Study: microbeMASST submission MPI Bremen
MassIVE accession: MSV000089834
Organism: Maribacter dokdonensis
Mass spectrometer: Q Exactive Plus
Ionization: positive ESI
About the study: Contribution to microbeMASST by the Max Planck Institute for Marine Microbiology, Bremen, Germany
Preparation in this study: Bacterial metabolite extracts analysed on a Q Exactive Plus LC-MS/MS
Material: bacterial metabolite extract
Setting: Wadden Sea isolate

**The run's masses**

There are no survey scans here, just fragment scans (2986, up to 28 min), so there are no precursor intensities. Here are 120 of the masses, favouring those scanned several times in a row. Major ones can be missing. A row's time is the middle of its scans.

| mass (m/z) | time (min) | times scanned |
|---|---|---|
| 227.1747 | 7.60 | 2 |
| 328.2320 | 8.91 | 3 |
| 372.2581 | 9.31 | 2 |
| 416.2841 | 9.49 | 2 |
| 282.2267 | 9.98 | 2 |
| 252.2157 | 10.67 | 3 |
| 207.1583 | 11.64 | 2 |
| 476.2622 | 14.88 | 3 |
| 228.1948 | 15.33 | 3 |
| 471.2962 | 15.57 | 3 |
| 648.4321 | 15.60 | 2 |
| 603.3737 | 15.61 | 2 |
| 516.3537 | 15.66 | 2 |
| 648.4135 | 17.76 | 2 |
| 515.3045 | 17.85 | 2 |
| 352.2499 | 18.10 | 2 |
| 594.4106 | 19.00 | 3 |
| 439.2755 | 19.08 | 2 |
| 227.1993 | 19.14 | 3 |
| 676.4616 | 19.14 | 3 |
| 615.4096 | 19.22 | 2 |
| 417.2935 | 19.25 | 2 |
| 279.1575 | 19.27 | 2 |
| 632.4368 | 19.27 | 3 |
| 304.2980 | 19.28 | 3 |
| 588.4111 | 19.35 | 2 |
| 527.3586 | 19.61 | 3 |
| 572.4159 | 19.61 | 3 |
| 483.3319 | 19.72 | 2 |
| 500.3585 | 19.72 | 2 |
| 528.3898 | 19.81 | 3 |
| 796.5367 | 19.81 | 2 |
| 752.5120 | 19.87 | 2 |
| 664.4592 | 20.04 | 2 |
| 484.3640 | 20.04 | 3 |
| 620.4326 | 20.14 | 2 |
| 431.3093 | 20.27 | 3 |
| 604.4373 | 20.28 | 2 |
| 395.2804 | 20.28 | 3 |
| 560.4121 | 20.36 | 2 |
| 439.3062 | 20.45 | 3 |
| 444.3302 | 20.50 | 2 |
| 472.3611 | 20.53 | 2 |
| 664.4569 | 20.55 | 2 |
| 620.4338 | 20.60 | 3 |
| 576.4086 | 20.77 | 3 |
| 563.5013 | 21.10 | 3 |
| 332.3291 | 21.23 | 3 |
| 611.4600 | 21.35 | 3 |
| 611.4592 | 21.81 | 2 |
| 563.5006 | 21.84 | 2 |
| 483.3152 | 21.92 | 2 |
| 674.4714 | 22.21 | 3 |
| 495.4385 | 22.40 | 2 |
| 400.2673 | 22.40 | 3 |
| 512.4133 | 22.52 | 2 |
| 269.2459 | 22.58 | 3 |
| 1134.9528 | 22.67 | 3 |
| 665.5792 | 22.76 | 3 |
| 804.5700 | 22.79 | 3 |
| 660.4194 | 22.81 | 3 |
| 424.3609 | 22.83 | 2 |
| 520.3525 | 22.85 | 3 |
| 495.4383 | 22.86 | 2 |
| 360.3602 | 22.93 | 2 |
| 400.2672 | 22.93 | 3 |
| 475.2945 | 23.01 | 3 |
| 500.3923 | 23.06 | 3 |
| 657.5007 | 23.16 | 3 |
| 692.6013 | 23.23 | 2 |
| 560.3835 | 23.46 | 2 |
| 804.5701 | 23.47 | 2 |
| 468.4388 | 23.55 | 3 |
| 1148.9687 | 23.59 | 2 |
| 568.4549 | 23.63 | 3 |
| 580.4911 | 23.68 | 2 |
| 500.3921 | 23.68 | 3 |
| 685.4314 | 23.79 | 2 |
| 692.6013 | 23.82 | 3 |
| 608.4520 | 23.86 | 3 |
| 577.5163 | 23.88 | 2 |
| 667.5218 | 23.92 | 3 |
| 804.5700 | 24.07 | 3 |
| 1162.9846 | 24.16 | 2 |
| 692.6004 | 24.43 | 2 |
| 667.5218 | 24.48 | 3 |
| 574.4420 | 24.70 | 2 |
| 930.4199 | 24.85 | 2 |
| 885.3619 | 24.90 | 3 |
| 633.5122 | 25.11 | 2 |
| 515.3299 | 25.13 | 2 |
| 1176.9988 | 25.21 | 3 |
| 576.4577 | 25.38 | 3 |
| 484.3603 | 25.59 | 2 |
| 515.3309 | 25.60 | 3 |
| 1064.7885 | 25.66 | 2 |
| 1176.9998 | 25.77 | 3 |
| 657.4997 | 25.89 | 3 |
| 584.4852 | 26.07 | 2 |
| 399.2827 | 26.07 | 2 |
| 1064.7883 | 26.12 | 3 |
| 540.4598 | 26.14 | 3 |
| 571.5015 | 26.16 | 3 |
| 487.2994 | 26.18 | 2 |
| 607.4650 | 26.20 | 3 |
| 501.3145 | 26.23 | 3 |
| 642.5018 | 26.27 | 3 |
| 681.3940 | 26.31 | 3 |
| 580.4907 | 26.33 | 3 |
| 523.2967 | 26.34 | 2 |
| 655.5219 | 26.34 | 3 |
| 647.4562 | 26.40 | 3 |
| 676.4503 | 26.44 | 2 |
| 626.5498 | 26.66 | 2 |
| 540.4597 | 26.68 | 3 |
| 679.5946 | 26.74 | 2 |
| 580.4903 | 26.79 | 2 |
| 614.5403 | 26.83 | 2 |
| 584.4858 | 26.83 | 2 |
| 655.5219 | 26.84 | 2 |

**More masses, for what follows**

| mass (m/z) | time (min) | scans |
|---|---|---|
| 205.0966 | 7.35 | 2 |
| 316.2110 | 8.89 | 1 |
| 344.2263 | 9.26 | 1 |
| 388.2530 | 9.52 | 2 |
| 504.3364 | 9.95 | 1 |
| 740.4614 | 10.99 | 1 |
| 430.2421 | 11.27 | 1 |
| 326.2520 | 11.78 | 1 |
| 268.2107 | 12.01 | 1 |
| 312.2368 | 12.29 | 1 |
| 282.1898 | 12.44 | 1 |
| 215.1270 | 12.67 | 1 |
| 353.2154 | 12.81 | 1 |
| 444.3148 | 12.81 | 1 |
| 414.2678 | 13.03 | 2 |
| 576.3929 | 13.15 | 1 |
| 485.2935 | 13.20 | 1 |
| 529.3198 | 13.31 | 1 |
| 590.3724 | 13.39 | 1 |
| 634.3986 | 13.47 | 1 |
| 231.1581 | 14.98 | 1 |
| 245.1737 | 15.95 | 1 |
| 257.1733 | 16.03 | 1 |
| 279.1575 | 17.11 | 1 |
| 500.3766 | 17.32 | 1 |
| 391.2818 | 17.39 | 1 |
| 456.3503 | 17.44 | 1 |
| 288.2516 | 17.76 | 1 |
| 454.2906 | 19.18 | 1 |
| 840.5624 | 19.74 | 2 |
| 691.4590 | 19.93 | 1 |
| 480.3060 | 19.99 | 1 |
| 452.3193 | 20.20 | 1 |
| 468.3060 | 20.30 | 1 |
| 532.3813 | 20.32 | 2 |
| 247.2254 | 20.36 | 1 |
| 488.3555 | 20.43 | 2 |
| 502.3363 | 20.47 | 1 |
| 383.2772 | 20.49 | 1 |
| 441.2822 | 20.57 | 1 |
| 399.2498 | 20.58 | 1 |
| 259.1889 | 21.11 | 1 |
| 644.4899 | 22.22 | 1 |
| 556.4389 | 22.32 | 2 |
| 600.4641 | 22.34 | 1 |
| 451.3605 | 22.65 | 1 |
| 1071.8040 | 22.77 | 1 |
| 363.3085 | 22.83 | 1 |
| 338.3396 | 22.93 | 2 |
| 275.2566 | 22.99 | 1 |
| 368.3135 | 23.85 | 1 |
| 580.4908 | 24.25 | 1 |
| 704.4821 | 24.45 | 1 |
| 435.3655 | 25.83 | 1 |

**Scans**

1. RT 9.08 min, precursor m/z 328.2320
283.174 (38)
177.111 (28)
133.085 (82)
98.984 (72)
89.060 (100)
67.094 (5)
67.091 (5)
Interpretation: Tentatively CCOCCOCCOCCOCCOCCOCCO (C14H30O7, [M+NH4]+).
Possible structures for C14H30O7 [M+NH4]+ (probability): CCOCCOCCOCCOCCOCCOCCO 0.51; not listed 0.49
Assigned peaks: 89.060 C4H9O2+; 133.085 C6H13O3+; 177.111 C8H17O4+; 283.174 C12H27O7+

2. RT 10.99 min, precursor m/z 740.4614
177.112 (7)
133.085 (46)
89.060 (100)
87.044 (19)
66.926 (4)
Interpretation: Likely HO-PEG16-OH, OCCOCCOCCOCCOCCOCCOCCOCCOCCOCCOCCOCCOCCOCCOCCOCCO (C32H66O17, [M+NH4]+). Class: Organooxygen compounds.
Possible structures for C32H66O17 [M+NH4]+ (probability): HO-PEG16-OH, OCCOCCOCCOCCOCCOCCOCCOCCOCCOCCOCCOCCOCCOCCOCCOCCO 0.84; not listed 0.16
Assigned peaks: 87.044 C4H7O2+; 89.060 C4H9O2+ (piece *CCOCCO); 133.085 C6H13O3+ (piece *CCOCCOCCO); 177.112 C8H17O4+ (piece *CCOCCOCCOCCO)

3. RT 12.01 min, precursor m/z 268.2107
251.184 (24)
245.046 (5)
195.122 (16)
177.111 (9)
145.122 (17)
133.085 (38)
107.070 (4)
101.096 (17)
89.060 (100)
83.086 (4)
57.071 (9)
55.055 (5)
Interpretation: Best structure, with high confidence: Tetraethyleneglycol monobutyl ether, CCCCOCCOCCOCCOCCO (C12H26O5, [M+NH4]+). Class: Organooxygen compounds.
Possible structures for C12H26O5 [M+NH4]+ (probability): Tetraethyleneglycol monobutyl ether, CCCCOCCOCCOCCOCCO 0.91; not listed 0.09
Assigned peaks: 55.055 C4H7+; 57.071 C4H9+ (piece *CCCC); 83.086 C6H11+; 89.060 C4H9O2+ (piece *CCOCCO); 101.096 C6H13O+ (piece *CCOCCCC); 107.070 C4H11O3+ (piece *OCCOCCO); 133.085 C6H13O3+ (piece *CCOCCOCCO); 145.122 C8H17O2+ (piece *CCOCCOCCCC); 195.122 C8H19O5+ (piece *OCCOCCOCCOCCO); 251.184 C12H27O5+

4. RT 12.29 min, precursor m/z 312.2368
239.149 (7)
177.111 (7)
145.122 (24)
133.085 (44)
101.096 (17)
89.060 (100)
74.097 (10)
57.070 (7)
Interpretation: Likely 2-[2-[2-[2-(2-butoxyethoxy)ethoxy]ethoxy]ethoxy]ethanol, CCCCOCCOCCOCCOCCOCCO (C14H30O6, [M+NH4]+). Class: Organooxygen compounds.
Possible structures for C14H30O6 [M+NH4]+ (probability): 2-[2-[2-[2-(2-butoxyethoxy)ethoxy]ethoxy]ethoxy]ethanol, CCCCOCCOCCOCCOCCOCCO 0.74; not listed 0.26
Assigned peaks: 57.070 C4H9+ (piece *CCCC); 89.060 C4H9O2+ (piece *CCOCCO); 101.096 C6H13O+ (piece *CCOCCCC); 133.085 C6H13O3+ (piece *CCOCCOCCO); 145.122 C8H17O2+ (piece *CCOCCOCCCC); 239.149 C10H23O6+ (piece *OCCOCCOCCOCCOCCO)

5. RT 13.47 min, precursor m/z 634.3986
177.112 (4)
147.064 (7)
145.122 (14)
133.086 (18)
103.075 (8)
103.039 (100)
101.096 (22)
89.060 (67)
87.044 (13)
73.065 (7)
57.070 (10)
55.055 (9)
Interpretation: Tentatively CCCCOCCOCCOCCOCCOCCOCCOCCOCCOCCOCCOCCOCC(=O)O (C28H56O14, [M+NH4]+). Class: Carboxylic acids and derivatives.
Possible structures for C28H56O14 [M+NH4]+ (probability): CCCCOCCOCCOCCOCCOCCOCCOCCOCCOCCOCCOCCOCC(=O)O 0.66; not listed 0.34
Assigned peaks: 55.055 C4H7+; 57.070 C4H9+; 73.065 C4H9O+; 87.044 C4H7O2+; 89.060 C4H9O2+; 101.096 C6H13O+; 103.039 C4H7O3+; 103.075 C5H11O2+; 133.086 C6H13O3+; 145.122 C8H17O2+; 147.064 C6H11O4+; 177.112 C8H17O4+

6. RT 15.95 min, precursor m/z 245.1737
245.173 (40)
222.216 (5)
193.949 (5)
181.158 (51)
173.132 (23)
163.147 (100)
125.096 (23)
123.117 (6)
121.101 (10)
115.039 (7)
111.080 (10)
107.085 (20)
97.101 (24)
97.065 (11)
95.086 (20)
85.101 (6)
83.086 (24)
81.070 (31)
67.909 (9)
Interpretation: Level 3: C13H24O4 | [M+H]+ | Brassylic acid or isomer | O=C(O)CCCCCCCCCCCC(=O)O The spectrum does not place double bonds or branches. (Lipids and lipid-like molecules / Fatty Acyls).
Assigned peaks: 81.070 C6H9+; 83.086 C6H11+; 85.101 C6H13+; 95.086 C7H11+; 97.065 C6H9O+; 97.101 C7H13+; 107.085 C8H11+; 111.080 C7H11O+; 121.101 C9H13+; 123.117 C9H15+; 125.096 C8H13O+; 163.147 C12H19+; 173.132 C13H17+; 181.158 C12H21O+; 245.173 C13H25O4+ precursor

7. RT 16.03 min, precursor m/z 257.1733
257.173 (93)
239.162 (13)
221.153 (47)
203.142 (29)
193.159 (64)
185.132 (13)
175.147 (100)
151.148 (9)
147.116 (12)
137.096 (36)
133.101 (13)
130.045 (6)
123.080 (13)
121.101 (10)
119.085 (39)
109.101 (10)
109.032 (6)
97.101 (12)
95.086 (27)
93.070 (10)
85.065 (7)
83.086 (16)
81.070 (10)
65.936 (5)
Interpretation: Tentatively the lipid FA 14:2;O2 (C14H24O4, [M+H]+).
Assigned peaks: 81.070 C6H9+; 83.086 C6H11+; 85.065 C5H9O+; 93.070 C7H9+; 95.086 C7H11+; 97.101 C7H13+; 109.101 C8H13+; 119.085 C9H11+; 121.101 C9H13+; 123.080 C8H11O+; 133.101 C10H13+; 137.096 C9H13O+; 147.116 C11H15+; 151.148 C11H19+; 175.147 C13H19+; 185.132 C14H17+; 193.159 C13H21O+; 203.142 C14H19O+; 221.153 C14H21O2+; 257.173 C14H25O4+ precursor

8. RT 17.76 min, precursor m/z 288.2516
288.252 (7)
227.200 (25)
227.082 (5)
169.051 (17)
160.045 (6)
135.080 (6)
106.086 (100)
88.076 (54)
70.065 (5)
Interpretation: Neutral formula C16H33NO3 ([M+H]+); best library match Lauryl diethanolamide, SMILES CCCCCCCCCCCC(=O)N(CCO)CCO. Branching and double-bond position are not determined by this spectrum. Belongs to Fatty Acyls.
Assigned peaks: 70.065 C4H8N+; 88.076 C4H10NO+; 106.086 C4H12NO2+; 227.200 C14H27O2+; 288.252 C16H34NO3+ precursor

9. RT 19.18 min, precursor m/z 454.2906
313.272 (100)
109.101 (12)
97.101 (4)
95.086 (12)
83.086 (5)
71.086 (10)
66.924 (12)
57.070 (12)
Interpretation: Level 3: LPE 16:0 | C21H44NO7P | [M+H]+.
Assigned peaks: 57.070 C4H9+; 71.086 C5H11+; 83.086 C6H11+; 95.086 C7H11+; 97.101 C7H13+; 109.101 C8H13+; 313.272 C19H37O3+

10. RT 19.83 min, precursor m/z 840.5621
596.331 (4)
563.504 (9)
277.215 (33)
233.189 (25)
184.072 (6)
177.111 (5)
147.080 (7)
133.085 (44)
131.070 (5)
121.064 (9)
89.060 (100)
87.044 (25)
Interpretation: Likely Triton X-100.14, CC(C)(C)CC(C)(C)c1ccc(OCCOCCOCCOCCOCCOCCOCCOCCOCCOCCOCCOCCOCCOCCO)cc1 (C42H78O15, [M+NH4]+). Class: Benzene and substituted derivatives.
Possible structures for C42H78O15 [M+NH4]+ (probability): Triton X-100.14, CC(C)(C)CC(C)(C)c1ccc(OCCOCCOCCOCCOCCOCCOCCOCCOCCOCCOCCOCCOCCOCCO)cc1 0.74; CCCCCCCCc1ccc(OCCOCCOCCOCCOCCOCCOCCOCCOCCOCCOCCOCCOCCOCCO)cc1 0.03; not listed 0.23
Assigned peaks: 87.044 C4H7O2+; 89.060 C4H9O2+ (piece *CCOCCO); 121.064 C8H9O+; 131.070 C6H11O3+; 133.085 C6H13O3+ (piece *CCOCCOCCO); 147.080 C10H11O+; 177.111 C8H17O4+ (piece *CCOCCOCCOCCO); 233.189 C16H25O+ (piece *CCOc1ccc(C(C)(C)CC(C)(C)C)cc1); 277.215 C18H29O2+ (piece *CCOCCOc1ccc(C(C)(C)CC(C)(C)C)cc1); 563.504 C36H67O4+

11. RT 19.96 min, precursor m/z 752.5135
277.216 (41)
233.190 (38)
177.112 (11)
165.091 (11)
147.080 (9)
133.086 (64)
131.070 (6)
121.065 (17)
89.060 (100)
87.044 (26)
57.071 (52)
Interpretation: Likely CC(C)(C)CC(C)(C)c1ccc(OCCOCCOCCOCCOCCOCCOCCOCCOCCOCCOCCOCCO)cc1 (C38H70O13, [M+NH4]+). Class: Benzene and substituted derivatives.
Possible structures for C38H70O13 [M+NH4]+ (probability): CC(C)(C)CC(C)(C)c1ccc(OCCOCCOCCOCCOCCOCCOCCOCCOCCOCCOCCOCCO)cc1 0.75; CCCCCCCCc1ccc(OCCOCCOCCOCCOCCOCCOCCOCCOCCOCCOCCOCCO)cc1 0.04; not listed 0.21
Assigned peaks: 57.071 C4H9+ (piece *C(C)(C)C); 87.044 C4H7O2+; 89.060 C4H9O2+ (piece *CCOCCO); 121.065 C8H9O+; 131.070 C6H11O3+; 133.086 C6H13O3+ (piece *CCOCCOCCO); 147.080 C10H11O+; 165.091 C10H13O2+; 177.112 C8H17O4+ (piece *CCOCCOCCOCCO); 233.190 C16H25O+ (piece *CCOc1ccc(C(C)(C)CC(C)(C)C)cc1); 277.216 C18H29O2+ (piece *CCOCCOc1ccc(C(C)(C)CC(C)(C)C)cc1)

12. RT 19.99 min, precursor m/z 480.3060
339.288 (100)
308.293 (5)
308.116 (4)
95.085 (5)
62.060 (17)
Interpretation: Lipid: LPE 18:1 (C23H46NO7P, [M+H]+). Double-bond position and branching are not determined.
Assigned peaks: 62.060 C2H8NO+; 95.085 C7H11+; 308.293 C20H38NO+; 339.288 C21H39O3+

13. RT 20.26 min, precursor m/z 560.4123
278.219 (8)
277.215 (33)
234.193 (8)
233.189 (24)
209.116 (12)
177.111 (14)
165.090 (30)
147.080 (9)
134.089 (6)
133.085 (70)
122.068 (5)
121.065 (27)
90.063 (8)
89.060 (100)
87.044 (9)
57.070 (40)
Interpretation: Tentatively CCOCCOCCOCCOCCOCCOCCOCCOc1ccc(C(C)(C)CC(C)(C)C)cc1 (C30H54O8, [M+NH4]+). Class: Benzene and substituted derivatives.
Possible structures for C30H54O8 [M+NH4]+ (probability): CCOCCOCCOCCOCCOCCOCCOCCOc1ccc(C(C)(C)CC(C)(C)C)cc1 0.55; not listed 0.45
Assigned peaks: 57.070 C4H9+; 87.044 C4H7O2+; 121.065 C8H9O+; 147.080 C10H11O+; 165.090 C10H13O2+; 209.116 C12H17O3+; 233.189 C16H25O+; 277.215 C18H29O2+

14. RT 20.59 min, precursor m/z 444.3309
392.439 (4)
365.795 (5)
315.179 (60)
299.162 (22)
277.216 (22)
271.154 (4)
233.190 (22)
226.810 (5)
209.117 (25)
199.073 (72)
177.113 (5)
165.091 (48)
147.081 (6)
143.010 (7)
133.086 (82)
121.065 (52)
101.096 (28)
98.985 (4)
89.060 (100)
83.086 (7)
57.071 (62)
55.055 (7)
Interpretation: Likely CC(C)(C)CC(C)(C)c1ccc(OCCOCCOCCOCCOCCO)cc1 (C24H42O6, [M+NH4]+). Class: Benzene and substituted derivatives.
Possible structures for C24H42O6 [M+NH4]+ (probability): CC(C)(C)CC(C)(C)c1ccc(OCCOCCOCCOCCOCCO)cc1 0.74; not listed 0.26
Assigned peaks: 55.055 C4H7+; 57.071 C4H9+ (piece *C(C)(C)C); 83.086 C6H11+; 101.096 C6H13O+; 121.065 C8H9O+; 147.081 C10H11O+; 165.091 C10H13O2+; 209.117 C12H17O3+; 233.190 C16H25O+ (piece *CCOc1ccc(C(C)(C)CC(C)(C)C)cc1); 271.154 C14H23O5+; 315.179 C16H27O6+ (piece *c1ccc(OCCOCCOCCOCCOCCO)cc1)

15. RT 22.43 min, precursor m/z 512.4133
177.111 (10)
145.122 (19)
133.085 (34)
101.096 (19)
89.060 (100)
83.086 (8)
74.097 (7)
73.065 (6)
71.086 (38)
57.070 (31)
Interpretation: Likely Dodecylheptaglycol, CCCCCCCCCCCCOCCOCCOCCOCCOCCOCCOCCO or a close isomer (C26H54O8, [M+NH4]+). Class: Organooxygen compounds.
Assigned peaks: 57.070 C4H9+; 71.086 C5H11+; 73.065 C4H9O+; 83.086 C6H11+; 89.060 C4H9O2+; 101.096 C6H13O+; 133.085 C6H13O3+; 145.122 C8H17O2+; 177.111 C8H17O4+

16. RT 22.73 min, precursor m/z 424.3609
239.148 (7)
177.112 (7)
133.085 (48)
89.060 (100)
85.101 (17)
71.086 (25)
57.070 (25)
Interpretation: [M+NH4]+ of C22H46O6; a weak lead is Laureth-5, CCCCCCCCCCCCOCCOCCOCCOCCOCCO or something close to it. Class: Organooxygen compounds.
Assigned peaks: 57.070 C4H9+; 71.086 C5H11+; 85.101 C6H13+; 239.148 C10H23O6+

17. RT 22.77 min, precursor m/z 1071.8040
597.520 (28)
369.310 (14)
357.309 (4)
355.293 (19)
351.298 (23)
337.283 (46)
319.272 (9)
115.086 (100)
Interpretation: [M+NH4]+ of C63H108NO9P; a weak lead is CCC=CCC=CCC=CCC=CCC=CCCCCCCCCCC(=O)OCC(COP(=O)(O)OCCNC(=O)CCCCCCCC=CCC=CCC=CCC)OC(=O)CCCCCCCCCCCCC or something close to it.
Assigned peaks: 115.086 C5H11N2O+; 357.309 C20H41N2O3+; 369.310 C21H41N2O3+; 597.520 C35H69N2O5+

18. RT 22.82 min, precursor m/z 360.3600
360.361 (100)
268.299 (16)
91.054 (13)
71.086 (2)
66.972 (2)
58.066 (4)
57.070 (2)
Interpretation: [M]+ of C25H46N: Cetalkonium, CCCCCCCCCCCCCCCC[N+](C)(C)Cc1ccccc1, or an isomer much like it. Class: Benzene and substituted derivatives.
Assigned peaks: 57.070 C4H9+; 58.066 C3H8N+; 71.086 C5H11+; 91.054 C7H7+; 268.299 C18H38N+; 360.361 C25H46N+ precursor

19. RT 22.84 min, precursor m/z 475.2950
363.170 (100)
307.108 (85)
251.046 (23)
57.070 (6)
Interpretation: Tentatively bis(2,4-ditert-butylphenyl) hydrogen phosphate, CC(C)(C)c1ccc(OP(=O)(O)Oc2ccc(C(C)(C)C)cc2C(C)(C)C)c(C(C)(C)C)c1 (C28H43O4P, [M+H]+). Class: Organic phosphoric acids and derivatives.
Possible structures for C28H43O4P [M+H]+ (probability): bis(2,4-ditert-butylphenyl) hydrogen phosphate, CC(C)(C)c1ccc(OP(=O)(O)Oc2ccc(C(C)(C)C)cc2C(C)(C)C)c(C(C)(C)C)c1 0.59; not listed 0.41
Assigned peaks: 57.070 C4H9+; 251.046 C12H12O4P+; 307.108 C16H20O4P+; 363.170 C20H28O4P+

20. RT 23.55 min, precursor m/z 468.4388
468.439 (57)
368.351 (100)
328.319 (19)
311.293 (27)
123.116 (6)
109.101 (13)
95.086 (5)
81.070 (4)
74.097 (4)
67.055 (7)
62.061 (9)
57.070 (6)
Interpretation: [M+H]+ of C29H57NO3; a weak lead is CCCCCCCCCCCCCCCCCC(=O)OCCN1C(C)(C)CC(O)CC1(C)C or something close to it. Class: Fatty Acyls.
Assigned peaks: 57.070 C4H9+; 62.061 C2H8NO+; 67.055 C5H7+; 74.097 C4H12N+; 81.070 C6H9+; 95.086 C7H11+; 109.101 C8H13+; 123.116 C9H15+; 311.293 C20H39O2+; 328.319 C20H42NO2+; 368.351 C23H46NO2+; 468.439 C29H58NO3+ precursor

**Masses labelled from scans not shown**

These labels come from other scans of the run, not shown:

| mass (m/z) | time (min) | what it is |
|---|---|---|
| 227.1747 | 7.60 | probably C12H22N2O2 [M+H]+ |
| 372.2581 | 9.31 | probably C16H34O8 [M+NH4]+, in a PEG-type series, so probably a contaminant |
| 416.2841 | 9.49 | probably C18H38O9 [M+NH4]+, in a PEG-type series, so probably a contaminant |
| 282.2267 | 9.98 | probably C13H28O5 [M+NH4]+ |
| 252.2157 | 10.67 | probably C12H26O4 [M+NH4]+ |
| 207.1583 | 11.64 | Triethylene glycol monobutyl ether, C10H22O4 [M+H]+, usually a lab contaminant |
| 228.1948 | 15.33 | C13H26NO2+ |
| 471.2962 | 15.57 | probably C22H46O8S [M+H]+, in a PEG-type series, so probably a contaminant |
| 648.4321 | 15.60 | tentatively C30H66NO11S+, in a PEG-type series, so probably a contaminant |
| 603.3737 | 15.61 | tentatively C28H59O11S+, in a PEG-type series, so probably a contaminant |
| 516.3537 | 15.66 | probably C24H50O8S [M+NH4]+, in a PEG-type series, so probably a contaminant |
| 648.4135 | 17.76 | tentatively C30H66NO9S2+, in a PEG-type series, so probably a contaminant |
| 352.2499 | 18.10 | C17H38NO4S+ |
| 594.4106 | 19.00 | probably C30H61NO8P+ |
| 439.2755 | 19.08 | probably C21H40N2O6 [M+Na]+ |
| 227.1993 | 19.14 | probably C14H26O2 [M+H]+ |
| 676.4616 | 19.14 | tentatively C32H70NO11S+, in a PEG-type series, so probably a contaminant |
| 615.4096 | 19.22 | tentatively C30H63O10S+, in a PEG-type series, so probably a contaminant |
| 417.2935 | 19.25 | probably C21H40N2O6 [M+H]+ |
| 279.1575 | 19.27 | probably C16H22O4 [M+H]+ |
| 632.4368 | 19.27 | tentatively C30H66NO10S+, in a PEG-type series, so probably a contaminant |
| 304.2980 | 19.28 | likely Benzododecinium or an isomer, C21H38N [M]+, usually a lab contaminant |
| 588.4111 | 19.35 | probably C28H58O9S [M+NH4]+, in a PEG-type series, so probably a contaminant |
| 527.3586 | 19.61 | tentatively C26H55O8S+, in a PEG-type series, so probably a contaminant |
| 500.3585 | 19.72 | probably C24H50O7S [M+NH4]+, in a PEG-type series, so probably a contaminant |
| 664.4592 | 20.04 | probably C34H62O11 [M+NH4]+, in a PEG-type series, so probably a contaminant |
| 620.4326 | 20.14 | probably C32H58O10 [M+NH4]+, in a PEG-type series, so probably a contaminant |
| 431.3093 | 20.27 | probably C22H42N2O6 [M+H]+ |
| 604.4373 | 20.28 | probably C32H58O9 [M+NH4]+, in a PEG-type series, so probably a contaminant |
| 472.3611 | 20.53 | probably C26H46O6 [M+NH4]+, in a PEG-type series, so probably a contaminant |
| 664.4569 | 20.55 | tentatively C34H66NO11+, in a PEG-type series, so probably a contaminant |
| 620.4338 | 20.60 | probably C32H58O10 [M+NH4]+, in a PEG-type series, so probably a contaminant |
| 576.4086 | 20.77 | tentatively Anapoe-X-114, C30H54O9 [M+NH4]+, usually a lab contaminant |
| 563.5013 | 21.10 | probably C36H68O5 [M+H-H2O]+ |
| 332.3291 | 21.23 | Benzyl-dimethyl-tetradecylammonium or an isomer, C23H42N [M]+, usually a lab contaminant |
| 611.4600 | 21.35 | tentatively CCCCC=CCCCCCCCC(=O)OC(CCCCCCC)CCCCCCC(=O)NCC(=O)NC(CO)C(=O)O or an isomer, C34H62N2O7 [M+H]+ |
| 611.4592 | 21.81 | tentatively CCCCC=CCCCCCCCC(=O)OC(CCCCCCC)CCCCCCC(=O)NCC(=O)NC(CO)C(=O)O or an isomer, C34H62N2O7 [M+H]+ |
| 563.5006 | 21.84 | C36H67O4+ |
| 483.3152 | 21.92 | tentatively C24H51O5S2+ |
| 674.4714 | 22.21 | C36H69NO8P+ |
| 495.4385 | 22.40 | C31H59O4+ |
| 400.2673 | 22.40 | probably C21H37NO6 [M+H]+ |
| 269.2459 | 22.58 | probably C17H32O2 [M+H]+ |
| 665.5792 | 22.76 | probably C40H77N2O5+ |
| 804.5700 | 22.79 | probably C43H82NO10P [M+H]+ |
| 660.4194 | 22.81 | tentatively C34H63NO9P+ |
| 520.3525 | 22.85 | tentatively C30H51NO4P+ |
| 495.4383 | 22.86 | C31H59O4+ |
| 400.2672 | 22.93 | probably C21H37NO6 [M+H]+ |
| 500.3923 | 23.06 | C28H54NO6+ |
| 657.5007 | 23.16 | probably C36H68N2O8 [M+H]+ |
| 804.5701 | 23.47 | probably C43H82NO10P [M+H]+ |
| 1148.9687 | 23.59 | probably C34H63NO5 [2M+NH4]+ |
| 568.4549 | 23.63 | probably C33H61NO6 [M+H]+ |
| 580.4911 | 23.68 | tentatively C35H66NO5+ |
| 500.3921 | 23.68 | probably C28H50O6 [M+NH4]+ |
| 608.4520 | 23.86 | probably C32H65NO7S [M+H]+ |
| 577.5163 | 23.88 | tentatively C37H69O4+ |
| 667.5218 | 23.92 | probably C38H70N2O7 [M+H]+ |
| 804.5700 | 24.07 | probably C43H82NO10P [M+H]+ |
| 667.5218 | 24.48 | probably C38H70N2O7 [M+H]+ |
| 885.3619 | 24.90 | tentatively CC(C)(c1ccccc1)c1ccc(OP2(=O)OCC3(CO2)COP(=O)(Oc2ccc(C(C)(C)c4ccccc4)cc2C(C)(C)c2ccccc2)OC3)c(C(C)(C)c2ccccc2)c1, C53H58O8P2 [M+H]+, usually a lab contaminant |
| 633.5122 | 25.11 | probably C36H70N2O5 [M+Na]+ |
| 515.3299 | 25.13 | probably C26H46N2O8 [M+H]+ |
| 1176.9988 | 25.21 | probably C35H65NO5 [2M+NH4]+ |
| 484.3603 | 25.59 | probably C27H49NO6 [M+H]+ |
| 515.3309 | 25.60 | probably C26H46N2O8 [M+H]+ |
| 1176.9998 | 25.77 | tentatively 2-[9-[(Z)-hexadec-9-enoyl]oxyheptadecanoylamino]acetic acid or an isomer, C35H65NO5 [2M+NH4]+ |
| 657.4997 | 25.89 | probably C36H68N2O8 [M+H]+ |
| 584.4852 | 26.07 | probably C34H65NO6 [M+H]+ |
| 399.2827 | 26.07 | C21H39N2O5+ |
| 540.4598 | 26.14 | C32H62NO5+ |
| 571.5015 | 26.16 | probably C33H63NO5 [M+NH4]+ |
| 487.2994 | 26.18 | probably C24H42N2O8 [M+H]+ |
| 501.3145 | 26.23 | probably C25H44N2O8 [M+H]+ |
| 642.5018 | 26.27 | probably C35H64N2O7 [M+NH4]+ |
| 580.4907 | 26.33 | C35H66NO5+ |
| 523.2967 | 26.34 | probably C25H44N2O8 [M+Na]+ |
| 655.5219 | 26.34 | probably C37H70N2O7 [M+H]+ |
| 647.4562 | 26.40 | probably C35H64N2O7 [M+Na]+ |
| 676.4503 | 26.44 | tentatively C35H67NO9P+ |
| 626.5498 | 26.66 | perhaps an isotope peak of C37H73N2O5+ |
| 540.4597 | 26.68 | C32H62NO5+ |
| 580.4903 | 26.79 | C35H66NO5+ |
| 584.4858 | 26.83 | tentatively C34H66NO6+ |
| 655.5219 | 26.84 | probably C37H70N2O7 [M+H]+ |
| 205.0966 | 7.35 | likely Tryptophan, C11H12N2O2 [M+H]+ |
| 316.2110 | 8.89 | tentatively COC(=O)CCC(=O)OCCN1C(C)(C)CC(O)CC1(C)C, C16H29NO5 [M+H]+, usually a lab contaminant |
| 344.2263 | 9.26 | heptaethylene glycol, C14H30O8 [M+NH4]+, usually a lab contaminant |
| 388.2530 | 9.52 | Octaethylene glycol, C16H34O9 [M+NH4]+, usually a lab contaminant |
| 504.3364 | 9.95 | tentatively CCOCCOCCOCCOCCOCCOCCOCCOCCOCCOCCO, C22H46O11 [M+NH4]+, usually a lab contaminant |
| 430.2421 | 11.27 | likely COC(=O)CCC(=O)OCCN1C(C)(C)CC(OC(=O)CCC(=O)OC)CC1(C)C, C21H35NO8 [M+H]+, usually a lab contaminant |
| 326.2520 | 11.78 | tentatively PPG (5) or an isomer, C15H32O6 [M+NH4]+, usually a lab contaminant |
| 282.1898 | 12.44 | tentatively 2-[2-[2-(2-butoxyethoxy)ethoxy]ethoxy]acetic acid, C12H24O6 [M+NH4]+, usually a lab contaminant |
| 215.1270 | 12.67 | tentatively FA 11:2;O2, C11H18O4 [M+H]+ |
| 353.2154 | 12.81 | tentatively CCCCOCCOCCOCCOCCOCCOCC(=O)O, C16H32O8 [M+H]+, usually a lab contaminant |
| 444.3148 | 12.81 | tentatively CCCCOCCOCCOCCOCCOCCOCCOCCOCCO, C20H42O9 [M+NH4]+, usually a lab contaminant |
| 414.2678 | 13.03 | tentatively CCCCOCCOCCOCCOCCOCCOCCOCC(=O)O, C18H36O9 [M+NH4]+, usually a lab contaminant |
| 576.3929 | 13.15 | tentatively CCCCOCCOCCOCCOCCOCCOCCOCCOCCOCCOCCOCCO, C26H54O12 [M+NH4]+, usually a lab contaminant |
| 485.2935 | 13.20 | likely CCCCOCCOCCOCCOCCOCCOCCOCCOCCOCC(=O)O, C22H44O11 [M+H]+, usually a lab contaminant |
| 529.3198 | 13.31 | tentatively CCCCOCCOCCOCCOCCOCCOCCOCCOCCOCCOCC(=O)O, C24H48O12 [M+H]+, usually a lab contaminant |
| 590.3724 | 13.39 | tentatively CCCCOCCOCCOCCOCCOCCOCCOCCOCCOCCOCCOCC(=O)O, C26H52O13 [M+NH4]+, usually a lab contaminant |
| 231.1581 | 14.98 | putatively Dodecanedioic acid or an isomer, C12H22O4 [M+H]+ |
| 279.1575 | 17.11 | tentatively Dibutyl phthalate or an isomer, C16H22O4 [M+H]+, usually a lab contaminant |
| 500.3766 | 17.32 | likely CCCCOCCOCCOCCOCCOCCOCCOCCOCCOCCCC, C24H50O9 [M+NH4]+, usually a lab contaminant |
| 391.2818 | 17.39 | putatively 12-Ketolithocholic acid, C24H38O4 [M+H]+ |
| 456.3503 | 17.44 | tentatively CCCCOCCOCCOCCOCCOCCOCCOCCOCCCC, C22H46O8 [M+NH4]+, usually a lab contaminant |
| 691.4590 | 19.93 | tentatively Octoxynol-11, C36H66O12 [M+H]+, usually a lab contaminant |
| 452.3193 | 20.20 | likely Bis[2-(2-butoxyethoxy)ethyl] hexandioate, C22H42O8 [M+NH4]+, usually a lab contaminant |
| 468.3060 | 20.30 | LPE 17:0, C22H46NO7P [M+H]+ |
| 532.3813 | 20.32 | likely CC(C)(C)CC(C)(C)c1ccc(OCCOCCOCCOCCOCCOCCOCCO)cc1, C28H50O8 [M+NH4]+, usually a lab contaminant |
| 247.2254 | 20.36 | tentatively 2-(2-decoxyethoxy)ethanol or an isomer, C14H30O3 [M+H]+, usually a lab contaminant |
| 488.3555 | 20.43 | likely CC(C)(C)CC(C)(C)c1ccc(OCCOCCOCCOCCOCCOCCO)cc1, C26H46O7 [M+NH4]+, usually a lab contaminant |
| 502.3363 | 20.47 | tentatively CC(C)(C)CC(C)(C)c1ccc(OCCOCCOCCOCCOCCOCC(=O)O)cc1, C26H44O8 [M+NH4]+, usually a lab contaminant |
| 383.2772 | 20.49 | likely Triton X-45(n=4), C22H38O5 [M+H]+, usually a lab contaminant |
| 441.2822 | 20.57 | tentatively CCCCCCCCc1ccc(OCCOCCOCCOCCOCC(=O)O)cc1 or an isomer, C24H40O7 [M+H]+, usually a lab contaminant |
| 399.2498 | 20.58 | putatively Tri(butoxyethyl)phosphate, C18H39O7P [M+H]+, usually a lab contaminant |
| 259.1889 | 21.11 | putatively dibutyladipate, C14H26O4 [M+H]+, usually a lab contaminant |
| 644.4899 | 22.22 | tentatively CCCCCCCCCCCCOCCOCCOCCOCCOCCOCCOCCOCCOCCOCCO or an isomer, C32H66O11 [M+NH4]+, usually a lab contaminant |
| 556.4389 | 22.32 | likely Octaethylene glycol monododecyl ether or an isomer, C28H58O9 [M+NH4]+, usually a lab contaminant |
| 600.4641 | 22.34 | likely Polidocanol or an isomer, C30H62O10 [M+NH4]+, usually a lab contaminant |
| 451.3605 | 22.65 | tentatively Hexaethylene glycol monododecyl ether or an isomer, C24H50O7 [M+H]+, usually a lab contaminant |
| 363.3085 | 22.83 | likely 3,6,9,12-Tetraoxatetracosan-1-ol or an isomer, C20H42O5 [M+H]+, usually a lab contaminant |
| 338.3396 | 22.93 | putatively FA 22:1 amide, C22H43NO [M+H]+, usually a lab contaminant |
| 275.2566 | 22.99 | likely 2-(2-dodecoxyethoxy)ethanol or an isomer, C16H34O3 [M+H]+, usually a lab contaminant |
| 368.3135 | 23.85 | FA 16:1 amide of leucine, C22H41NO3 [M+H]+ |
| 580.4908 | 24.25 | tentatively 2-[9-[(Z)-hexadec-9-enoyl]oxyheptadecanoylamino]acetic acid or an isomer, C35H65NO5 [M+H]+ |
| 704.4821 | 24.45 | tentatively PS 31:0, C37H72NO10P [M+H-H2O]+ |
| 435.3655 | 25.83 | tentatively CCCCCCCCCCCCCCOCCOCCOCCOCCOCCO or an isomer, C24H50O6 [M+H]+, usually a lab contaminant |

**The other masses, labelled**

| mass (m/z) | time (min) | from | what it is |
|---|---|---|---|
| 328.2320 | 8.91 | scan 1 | tentatively CCOCCOCCOCCOCCOCCOCCO, C14H30O7 [M+NH4]+, usually a lab contaminant |
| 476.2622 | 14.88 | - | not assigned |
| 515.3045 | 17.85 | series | probably an ethoxylated polymer, one of a series 44.026 Da apart in neutral mass |
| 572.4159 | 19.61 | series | probably an ethoxylated polymer, one of a series 44.026 Da apart in neutral mass |
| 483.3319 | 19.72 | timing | probably [M+H]+ of the molecule that gives 500.3585 (C24H50O7S), in a PEG-type series, so probably a contaminant |
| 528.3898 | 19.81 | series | probably an ethoxylated polymer, one of a series 44.026 Da apart in neutral mass |
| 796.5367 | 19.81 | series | probably an ethoxylated polymer, one of a series 44.026 Da apart in neutral mass |
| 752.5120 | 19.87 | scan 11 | likely CC(C)(C)CC(C)(C)c1ccc(OCCOCCOCCOCCOCCOCCOCCOCCOCCOCCOCCOCCO)cc1, C38H70O13 [M+NH4]+, usually a lab contaminant |
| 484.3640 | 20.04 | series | probably an ethoxylated polymer, one of a series 44.026 Da apart in neutral mass |
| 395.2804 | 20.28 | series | probably an ethoxylated polymer, one of a series 44.026 Da apart in neutral mass |
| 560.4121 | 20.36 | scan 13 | tentatively CCOCCOCCOCCOCCOCCOCCOCCOc1ccc(C(C)(C)CC(C)(C)C)cc1, C30H54O8 [M+NH4]+, usually a lab contaminant |
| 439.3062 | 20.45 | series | probably an ethoxylated polymer, one of a series 44.026 Da apart in neutral mass |
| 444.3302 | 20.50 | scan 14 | likely CC(C)(C)CC(C)(C)c1ccc(OCCOCCOCCOCCOCCO)cc1, C24H42O6 [M+NH4]+, usually a lab contaminant |
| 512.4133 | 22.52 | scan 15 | likely Dodecylheptaglycol or an isomer, C26H54O8 [M+NH4]+, usually a lab contaminant |
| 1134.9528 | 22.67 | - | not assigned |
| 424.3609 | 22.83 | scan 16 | tentatively Laureth-5 or an isomer, C22H46O6 [M+NH4]+, usually a lab contaminant |
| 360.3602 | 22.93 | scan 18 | Cetalkonium or an isomer, C25H46N [M]+, usually a lab contaminant |
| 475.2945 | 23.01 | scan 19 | tentatively bis(2,4-ditert-butylphenyl) hydrogen phosphate, C28H43O4P [M+H]+, usually a lab contaminant |
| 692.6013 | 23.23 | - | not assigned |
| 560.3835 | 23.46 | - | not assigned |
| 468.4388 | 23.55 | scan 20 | tentatively CCCCCCCCCCCCCCCCCC(=O)OCCN1C(C)(C)CC(O)CC1(C)C or an isomer, C29H57NO3 [M+H]+, usually a lab contaminant |
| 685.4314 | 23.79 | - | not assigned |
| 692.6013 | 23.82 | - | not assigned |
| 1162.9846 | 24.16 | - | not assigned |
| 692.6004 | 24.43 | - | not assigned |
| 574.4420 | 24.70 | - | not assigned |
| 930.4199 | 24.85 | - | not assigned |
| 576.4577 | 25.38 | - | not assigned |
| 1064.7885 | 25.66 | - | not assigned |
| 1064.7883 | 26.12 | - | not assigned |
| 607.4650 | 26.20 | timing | probably [M+H-H2O]+ of the molecule that gives 642.5018 (C35H64N2O7) |
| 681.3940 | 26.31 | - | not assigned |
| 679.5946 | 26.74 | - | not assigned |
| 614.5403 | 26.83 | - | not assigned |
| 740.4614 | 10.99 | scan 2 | likely HO-PEG16-OH, C32H66O17 [M+NH4]+, usually a lab contaminant |
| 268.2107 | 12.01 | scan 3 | Tetraethyleneglycol monobutyl ether, C12H26O5 [M+NH4]+, usually a lab contaminant |
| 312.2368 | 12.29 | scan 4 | likely 2-[2-[2-[2-(2-butoxyethoxy)ethoxy]ethoxy]ethoxy]ethanol, C14H30O6 [M+NH4]+, usually a lab contaminant |
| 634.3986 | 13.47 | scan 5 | tentatively CCCCOCCOCCOCCOCCOCCOCCOCCOCCOCCOCCOCCOCC(=O)O, C28H56O14 [M+NH4]+, usually a lab contaminant |
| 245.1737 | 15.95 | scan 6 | tentatively Brassylic acid or an isomer, C13H24O4 [M+H]+, usually a lab contaminant |
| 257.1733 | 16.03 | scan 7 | tentatively FA 14:2;O2, C14H24O4 [M+H]+ |
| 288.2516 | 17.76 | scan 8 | putatively Lauryl diethanolamide or an isomer, C16H33NO3 [M+H]+, usually a lab contaminant |
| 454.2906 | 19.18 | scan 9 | LPE 16:0, C21H44NO7P [M+H]+ |
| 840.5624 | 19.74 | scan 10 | likely Triton X-100.14, C42H78O15 [M+NH4]+, usually a lab contaminant |
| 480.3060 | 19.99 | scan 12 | LPE 18:1, C23H46NO7P [M+H]+ |
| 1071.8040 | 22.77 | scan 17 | tentatively CCC=CCC=CCC=CCC=CCC=CCCCCCCCCCC(=O)OCC(COP(=O)(O)OCCNC(=O)CCCCCCCC=CCC=CCC=CCC)OC(=O)CCCCCCCCCCCCC or an isomer, C63H108NO9P [M+NH4]+ |

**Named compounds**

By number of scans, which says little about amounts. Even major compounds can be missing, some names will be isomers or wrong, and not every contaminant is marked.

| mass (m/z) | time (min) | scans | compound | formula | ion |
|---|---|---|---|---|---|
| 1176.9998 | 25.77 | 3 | tentatively 2-[9-[(Z)-hexadec-9-enoyl]oxyheptadecanoylamino]acetic acid or an isomer | C35H65NO5 | [2M+NH4]+ |
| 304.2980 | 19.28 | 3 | likely Benzododecinium or an isomer, usually a lab contaminant | C21H38N | [M]+ |
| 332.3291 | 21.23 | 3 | Benzyl-dimethyl-tetradecylammonium or an isomer, usually a lab contaminant | C23H42N | [M]+ |
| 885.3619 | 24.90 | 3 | tentatively CC(C)(c1ccccc1)c1ccc(OP2(=O)OCC3(CO2)COP(=O)(Oc2ccc(C(C)(C)c4ccccc4)cc2C(C)(C)c2ccccc2)OC3)c(C(C)(C)c2ccccc2)c1, usually a lab contaminant | C53H58O8P2 | [M+H]+ |
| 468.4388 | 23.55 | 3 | tentatively CCCCCCCCCCCCCCCCCC(=O)OCCN1C(C)(C)CC(O)CC1(C)C or an isomer, usually a lab contaminant | C29H57NO3 | [M+H]+ |
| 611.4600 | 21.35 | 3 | tentatively CCCCC=CCCCCCCCC(=O)OC(CCCCCCC)CCCCCCC(=O)NCC(=O)NC(CO)C(=O)O or an isomer | C34H62N2O7 | [M+H]+ |
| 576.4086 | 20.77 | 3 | tentatively Anapoe-X-114, usually a lab contaminant | C30H54O9 | [M+NH4]+ |
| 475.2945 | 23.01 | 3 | tentatively bis(2,4-ditert-butylphenyl) hydrogen phosphate, usually a lab contaminant | C28H43O4P | [M+H]+ |
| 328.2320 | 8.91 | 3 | tentatively CCOCCOCCOCCOCCOCCOCCO, usually a lab contaminant | C14H30O7 | [M+NH4]+ |
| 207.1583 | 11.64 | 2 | Triethylene glycol monobutyl ether, usually a lab contaminant | C10H22O4 | [M+H]+ |
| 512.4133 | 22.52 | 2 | likely Dodecylheptaglycol or an isomer, usually a lab contaminant | C26H54O8 | [M+NH4]+ |
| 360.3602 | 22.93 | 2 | Cetalkonium or an isomer, usually a lab contaminant | C25H46N | [M]+ |
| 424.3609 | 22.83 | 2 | tentatively Laureth-5 or an isomer, usually a lab contaminant | C22H46O6 | [M+NH4]+ |
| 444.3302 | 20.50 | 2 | likely CC(C)(C)CC(C)(C)c1ccc(OCCOCCOCCOCCOCCO)cc1, usually a lab contaminant | C24H42O6 | [M+NH4]+ |
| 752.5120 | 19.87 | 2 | likely CC(C)(C)CC(C)(C)c1ccc(OCCOCCOCCOCCOCCOCCOCCOCCOCCOCCOCCOCCO)cc1, usually a lab contaminant | C38H70O13 | [M+NH4]+ |
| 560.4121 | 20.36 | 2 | tentatively CCOCCOCCOCCOCCOCCOCCOCCOc1ccc(C(C)(C)CC(C)(C)C)cc1, usually a lab contaminant | C30H54O8 | [M+NH4]+ |
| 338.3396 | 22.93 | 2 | putatively FA 22:1 amide, usually a lab contaminant | C22H43NO | [M+H]+ |
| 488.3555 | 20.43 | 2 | likely CC(C)(C)CC(C)(C)c1ccc(OCCOCCOCCOCCOCCOCCO)cc1, usually a lab contaminant | C26H46O7 | [M+NH4]+ |
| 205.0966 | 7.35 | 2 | likely Tryptophan | C11H12N2O2 | [M+H]+ |
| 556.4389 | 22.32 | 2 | likely Octaethylene glycol monododecyl ether or an isomer, usually a lab contaminant | C28H58O9 | [M+NH4]+ |
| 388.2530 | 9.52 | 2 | Octaethylene glycol, usually a lab contaminant | C16H34O9 | [M+NH4]+ |
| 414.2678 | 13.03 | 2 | tentatively CCCCOCCOCCOCCOCCOCCOCCOCC(=O)O, usually a lab contaminant | C18H36O9 | [M+NH4]+ |
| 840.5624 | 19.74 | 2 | likely Triton X-100.14, usually a lab contaminant | C42H78O15 | [M+NH4]+ |
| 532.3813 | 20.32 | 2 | likely CC(C)(C)CC(C)(C)c1ccc(OCCOCCOCCOCCOCCOCCOCCO)cc1, usually a lab contaminant | C28H50O8 | [M+NH4]+ |
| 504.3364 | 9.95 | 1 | tentatively CCOCCOCCOCCOCCOCCOCCOCCOCCOCCOCCO, usually a lab contaminant | C22H46O11 | [M+NH4]+ |
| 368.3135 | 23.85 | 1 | FA 16:1 amide of leucine | C22H41NO3 | [M+H]+ |
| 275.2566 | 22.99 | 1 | likely 2-(2-dodecoxyethoxy)ethanol or an isomer, usually a lab contaminant | C16H34O3 | [M+H]+ |
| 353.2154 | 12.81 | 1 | tentatively CCCCOCCOCCOCCOCCOCCOCC(=O)O, usually a lab contaminant | C16H32O8 | [M+H]+ |
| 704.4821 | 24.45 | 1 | tentatively PS 31:0 | C37H72NO10P | [M+H-H2O]+ |
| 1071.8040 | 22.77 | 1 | tentatively CCC=CCC=CCC=CCC=CCC=CCCCCCCCCCC(=O)OCC(COP(=O)(O)OCCNC(=O)CCCCCCCC=CCC=CCC=CCC)OC(=O)CCCCCCCCCCCCC or an isomer | C63H108NO9P | [M+NH4]+ |
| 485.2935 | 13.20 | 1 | likely CCCCOCCOCCOCCOCCOCCOCCOCCOCCOCC(=O)O, usually a lab contaminant | C22H44O11 | [M+H]+ |
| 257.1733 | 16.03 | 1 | tentatively FA 14:2;O2 | C14H24O4 | [M+H]+ |
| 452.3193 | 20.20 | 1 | likely Bis[2-(2-butoxyethoxy)ethyl] hexandioate, usually a lab contaminant | C22H42O8 | [M+NH4]+ |
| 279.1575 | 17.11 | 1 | tentatively Dibutyl phthalate or an isomer, usually a lab contaminant | C16H22O4 | [M+H]+ |
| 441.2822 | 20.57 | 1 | tentatively CCCCCCCCc1ccc(OCCOCCOCCOCCOCC(=O)O)cc1 or an isomer, usually a lab contaminant | C24H40O7 | [M+H]+ |
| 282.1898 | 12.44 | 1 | tentatively 2-[2-[2-(2-butoxyethoxy)ethoxy]ethoxy]acetic acid, usually a lab contaminant | C12H24O6 | [M+NH4]+ |
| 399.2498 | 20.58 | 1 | putatively Tri(butoxyethyl)phosphate, usually a lab contaminant | C18H39O7P | [M+H]+ |
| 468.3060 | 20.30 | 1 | LPE 17:0 | C22H46NO7P | [M+H]+ |
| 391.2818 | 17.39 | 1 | putatively 12-Ketolithocholic acid | C24H38O4 | [M+H]+ |
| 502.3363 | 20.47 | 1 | tentatively CC(C)(C)CC(C)(C)c1ccc(OCCOCCOCCOCCOCCOCC(=O)O)cc1, usually a lab contaminant | C26H44O8 | [M+NH4]+ |
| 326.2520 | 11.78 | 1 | tentatively PPG (5) or an isomer, usually a lab contaminant | C15H32O6 | [M+NH4]+ |
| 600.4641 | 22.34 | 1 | likely Polidocanol or an isomer, usually a lab contaminant | C30H62O10 | [M+NH4]+ |
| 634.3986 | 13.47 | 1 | tentatively CCCCOCCOCCOCCOCCOCCOCCOCCOCCOCCOCCOCCOCC(=O)O, usually a lab contaminant | C28H56O14 | [M+NH4]+ |
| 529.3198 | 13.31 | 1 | tentatively CCCCOCCOCCOCCOCCOCCOCCOCCOCCOCCOCC(=O)O, usually a lab contaminant | C24H48O12 | [M+H]+ |
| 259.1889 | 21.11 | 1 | putatively dibutyladipate, usually a lab contaminant | C14H26O4 | [M+H]+ |
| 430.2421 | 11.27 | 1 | likely COC(=O)CCC(=O)OCCN1C(C)(C)CC(OC(=O)CCC(=O)OC)CC1(C)C, usually a lab contaminant | C21H35NO8 | [M+H]+ |
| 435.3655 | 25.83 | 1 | tentatively CCCCCCCCCCCCCCOCCOCCOCCOCCOCCO or an isomer, usually a lab contaminant | C24H50O6 | [M+H]+ |
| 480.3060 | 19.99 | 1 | LPE 18:1 | C23H46NO7P | [M+H]+ |
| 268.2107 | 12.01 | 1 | Tetraethyleneglycol monobutyl ether, usually a lab contaminant | C12H26O5 | [M+NH4]+ |
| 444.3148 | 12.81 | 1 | tentatively CCCCOCCOCCOCCOCCOCCOCCOCCOCCO, usually a lab contaminant | C20H42O9 | [M+NH4]+ |
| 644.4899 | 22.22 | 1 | tentatively CCCCCCCCCCCCOCCOCCOCCOCCOCCOCCOCCOCCOCCOCCO or an isomer, usually a lab contaminant | C32H66O11 | [M+NH4]+ |
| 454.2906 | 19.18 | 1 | LPE 16:0 | C21H44NO7P | [M+H]+ |
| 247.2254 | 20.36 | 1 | tentatively 2-(2-decoxyethoxy)ethanol or an isomer, usually a lab contaminant | C14H30O3 | [M+H]+ |
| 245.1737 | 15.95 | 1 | tentatively Brassylic acid or an isomer, usually a lab contaminant | C13H24O4 | [M+H]+ |
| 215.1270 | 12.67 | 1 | tentatively FA 11:2;O2 | C11H18O4 | [M+H]+ |
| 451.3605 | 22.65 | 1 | tentatively Hexaethylene glycol monododecyl ether or an isomer, usually a lab contaminant | C24H50O7 | [M+H]+ |
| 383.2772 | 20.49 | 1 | likely Triton X-45(n=4), usually a lab contaminant | C22H38O5 | [M+H]+ |
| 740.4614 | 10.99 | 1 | likely HO-PEG16-OH, usually a lab contaminant | C32H66O17 | [M+NH4]+ |
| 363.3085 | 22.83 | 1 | likely 3,6,9,12-Tetraoxatetracosan-1-ol or an isomer, usually a lab contaminant | C20H42O5 | [M+H]+ |
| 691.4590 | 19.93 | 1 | tentatively Octoxynol-11, usually a lab contaminant | C36H66O12 | [M+H]+ |
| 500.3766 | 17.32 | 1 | likely CCCCOCCOCCOCCOCCOCCOCCOCCOCCOCCCC, usually a lab contaminant | C24H50O9 | [M+NH4]+ |
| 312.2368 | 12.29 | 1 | likely 2-[2-[2-[2-(2-butoxyethoxy)ethoxy]ethoxy]ethoxy]ethanol, usually a lab contaminant | C14H30O6 | [M+NH4]+ |
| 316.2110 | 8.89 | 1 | tentatively COC(=O)CCC(=O)OCCN1C(C)(C)CC(O)CC1(C)C, usually a lab contaminant | C16H29NO5 | [M+H]+ |
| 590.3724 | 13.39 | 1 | tentatively CCCCOCCOCCOCCOCCOCCOCCOCCOCCOCCOCCOCC(=O)O, usually a lab contaminant | C26H52O13 | [M+NH4]+ |
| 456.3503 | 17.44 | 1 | tentatively CCCCOCCOCCOCCOCCOCCOCCOCCOCCCC, usually a lab contaminant | C22H46O8 | [M+NH4]+ |
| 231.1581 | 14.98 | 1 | putatively Dodecanedioic acid or an isomer | C12H22O4 | [M+H]+ |
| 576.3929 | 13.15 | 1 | tentatively CCCCOCCOCCOCCOCCOCCOCCOCCOCCOCCOCCOCCO, usually a lab contaminant | C26H54O12 | [M+NH4]+ |
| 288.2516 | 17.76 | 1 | putatively Lauryl diethanolamide or an isomer, usually a lab contaminant | C16H33NO3 | [M+H]+ |
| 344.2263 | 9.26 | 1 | heptaethylene glycol, usually a lab contaminant | C14H30O8 | [M+NH4]+ |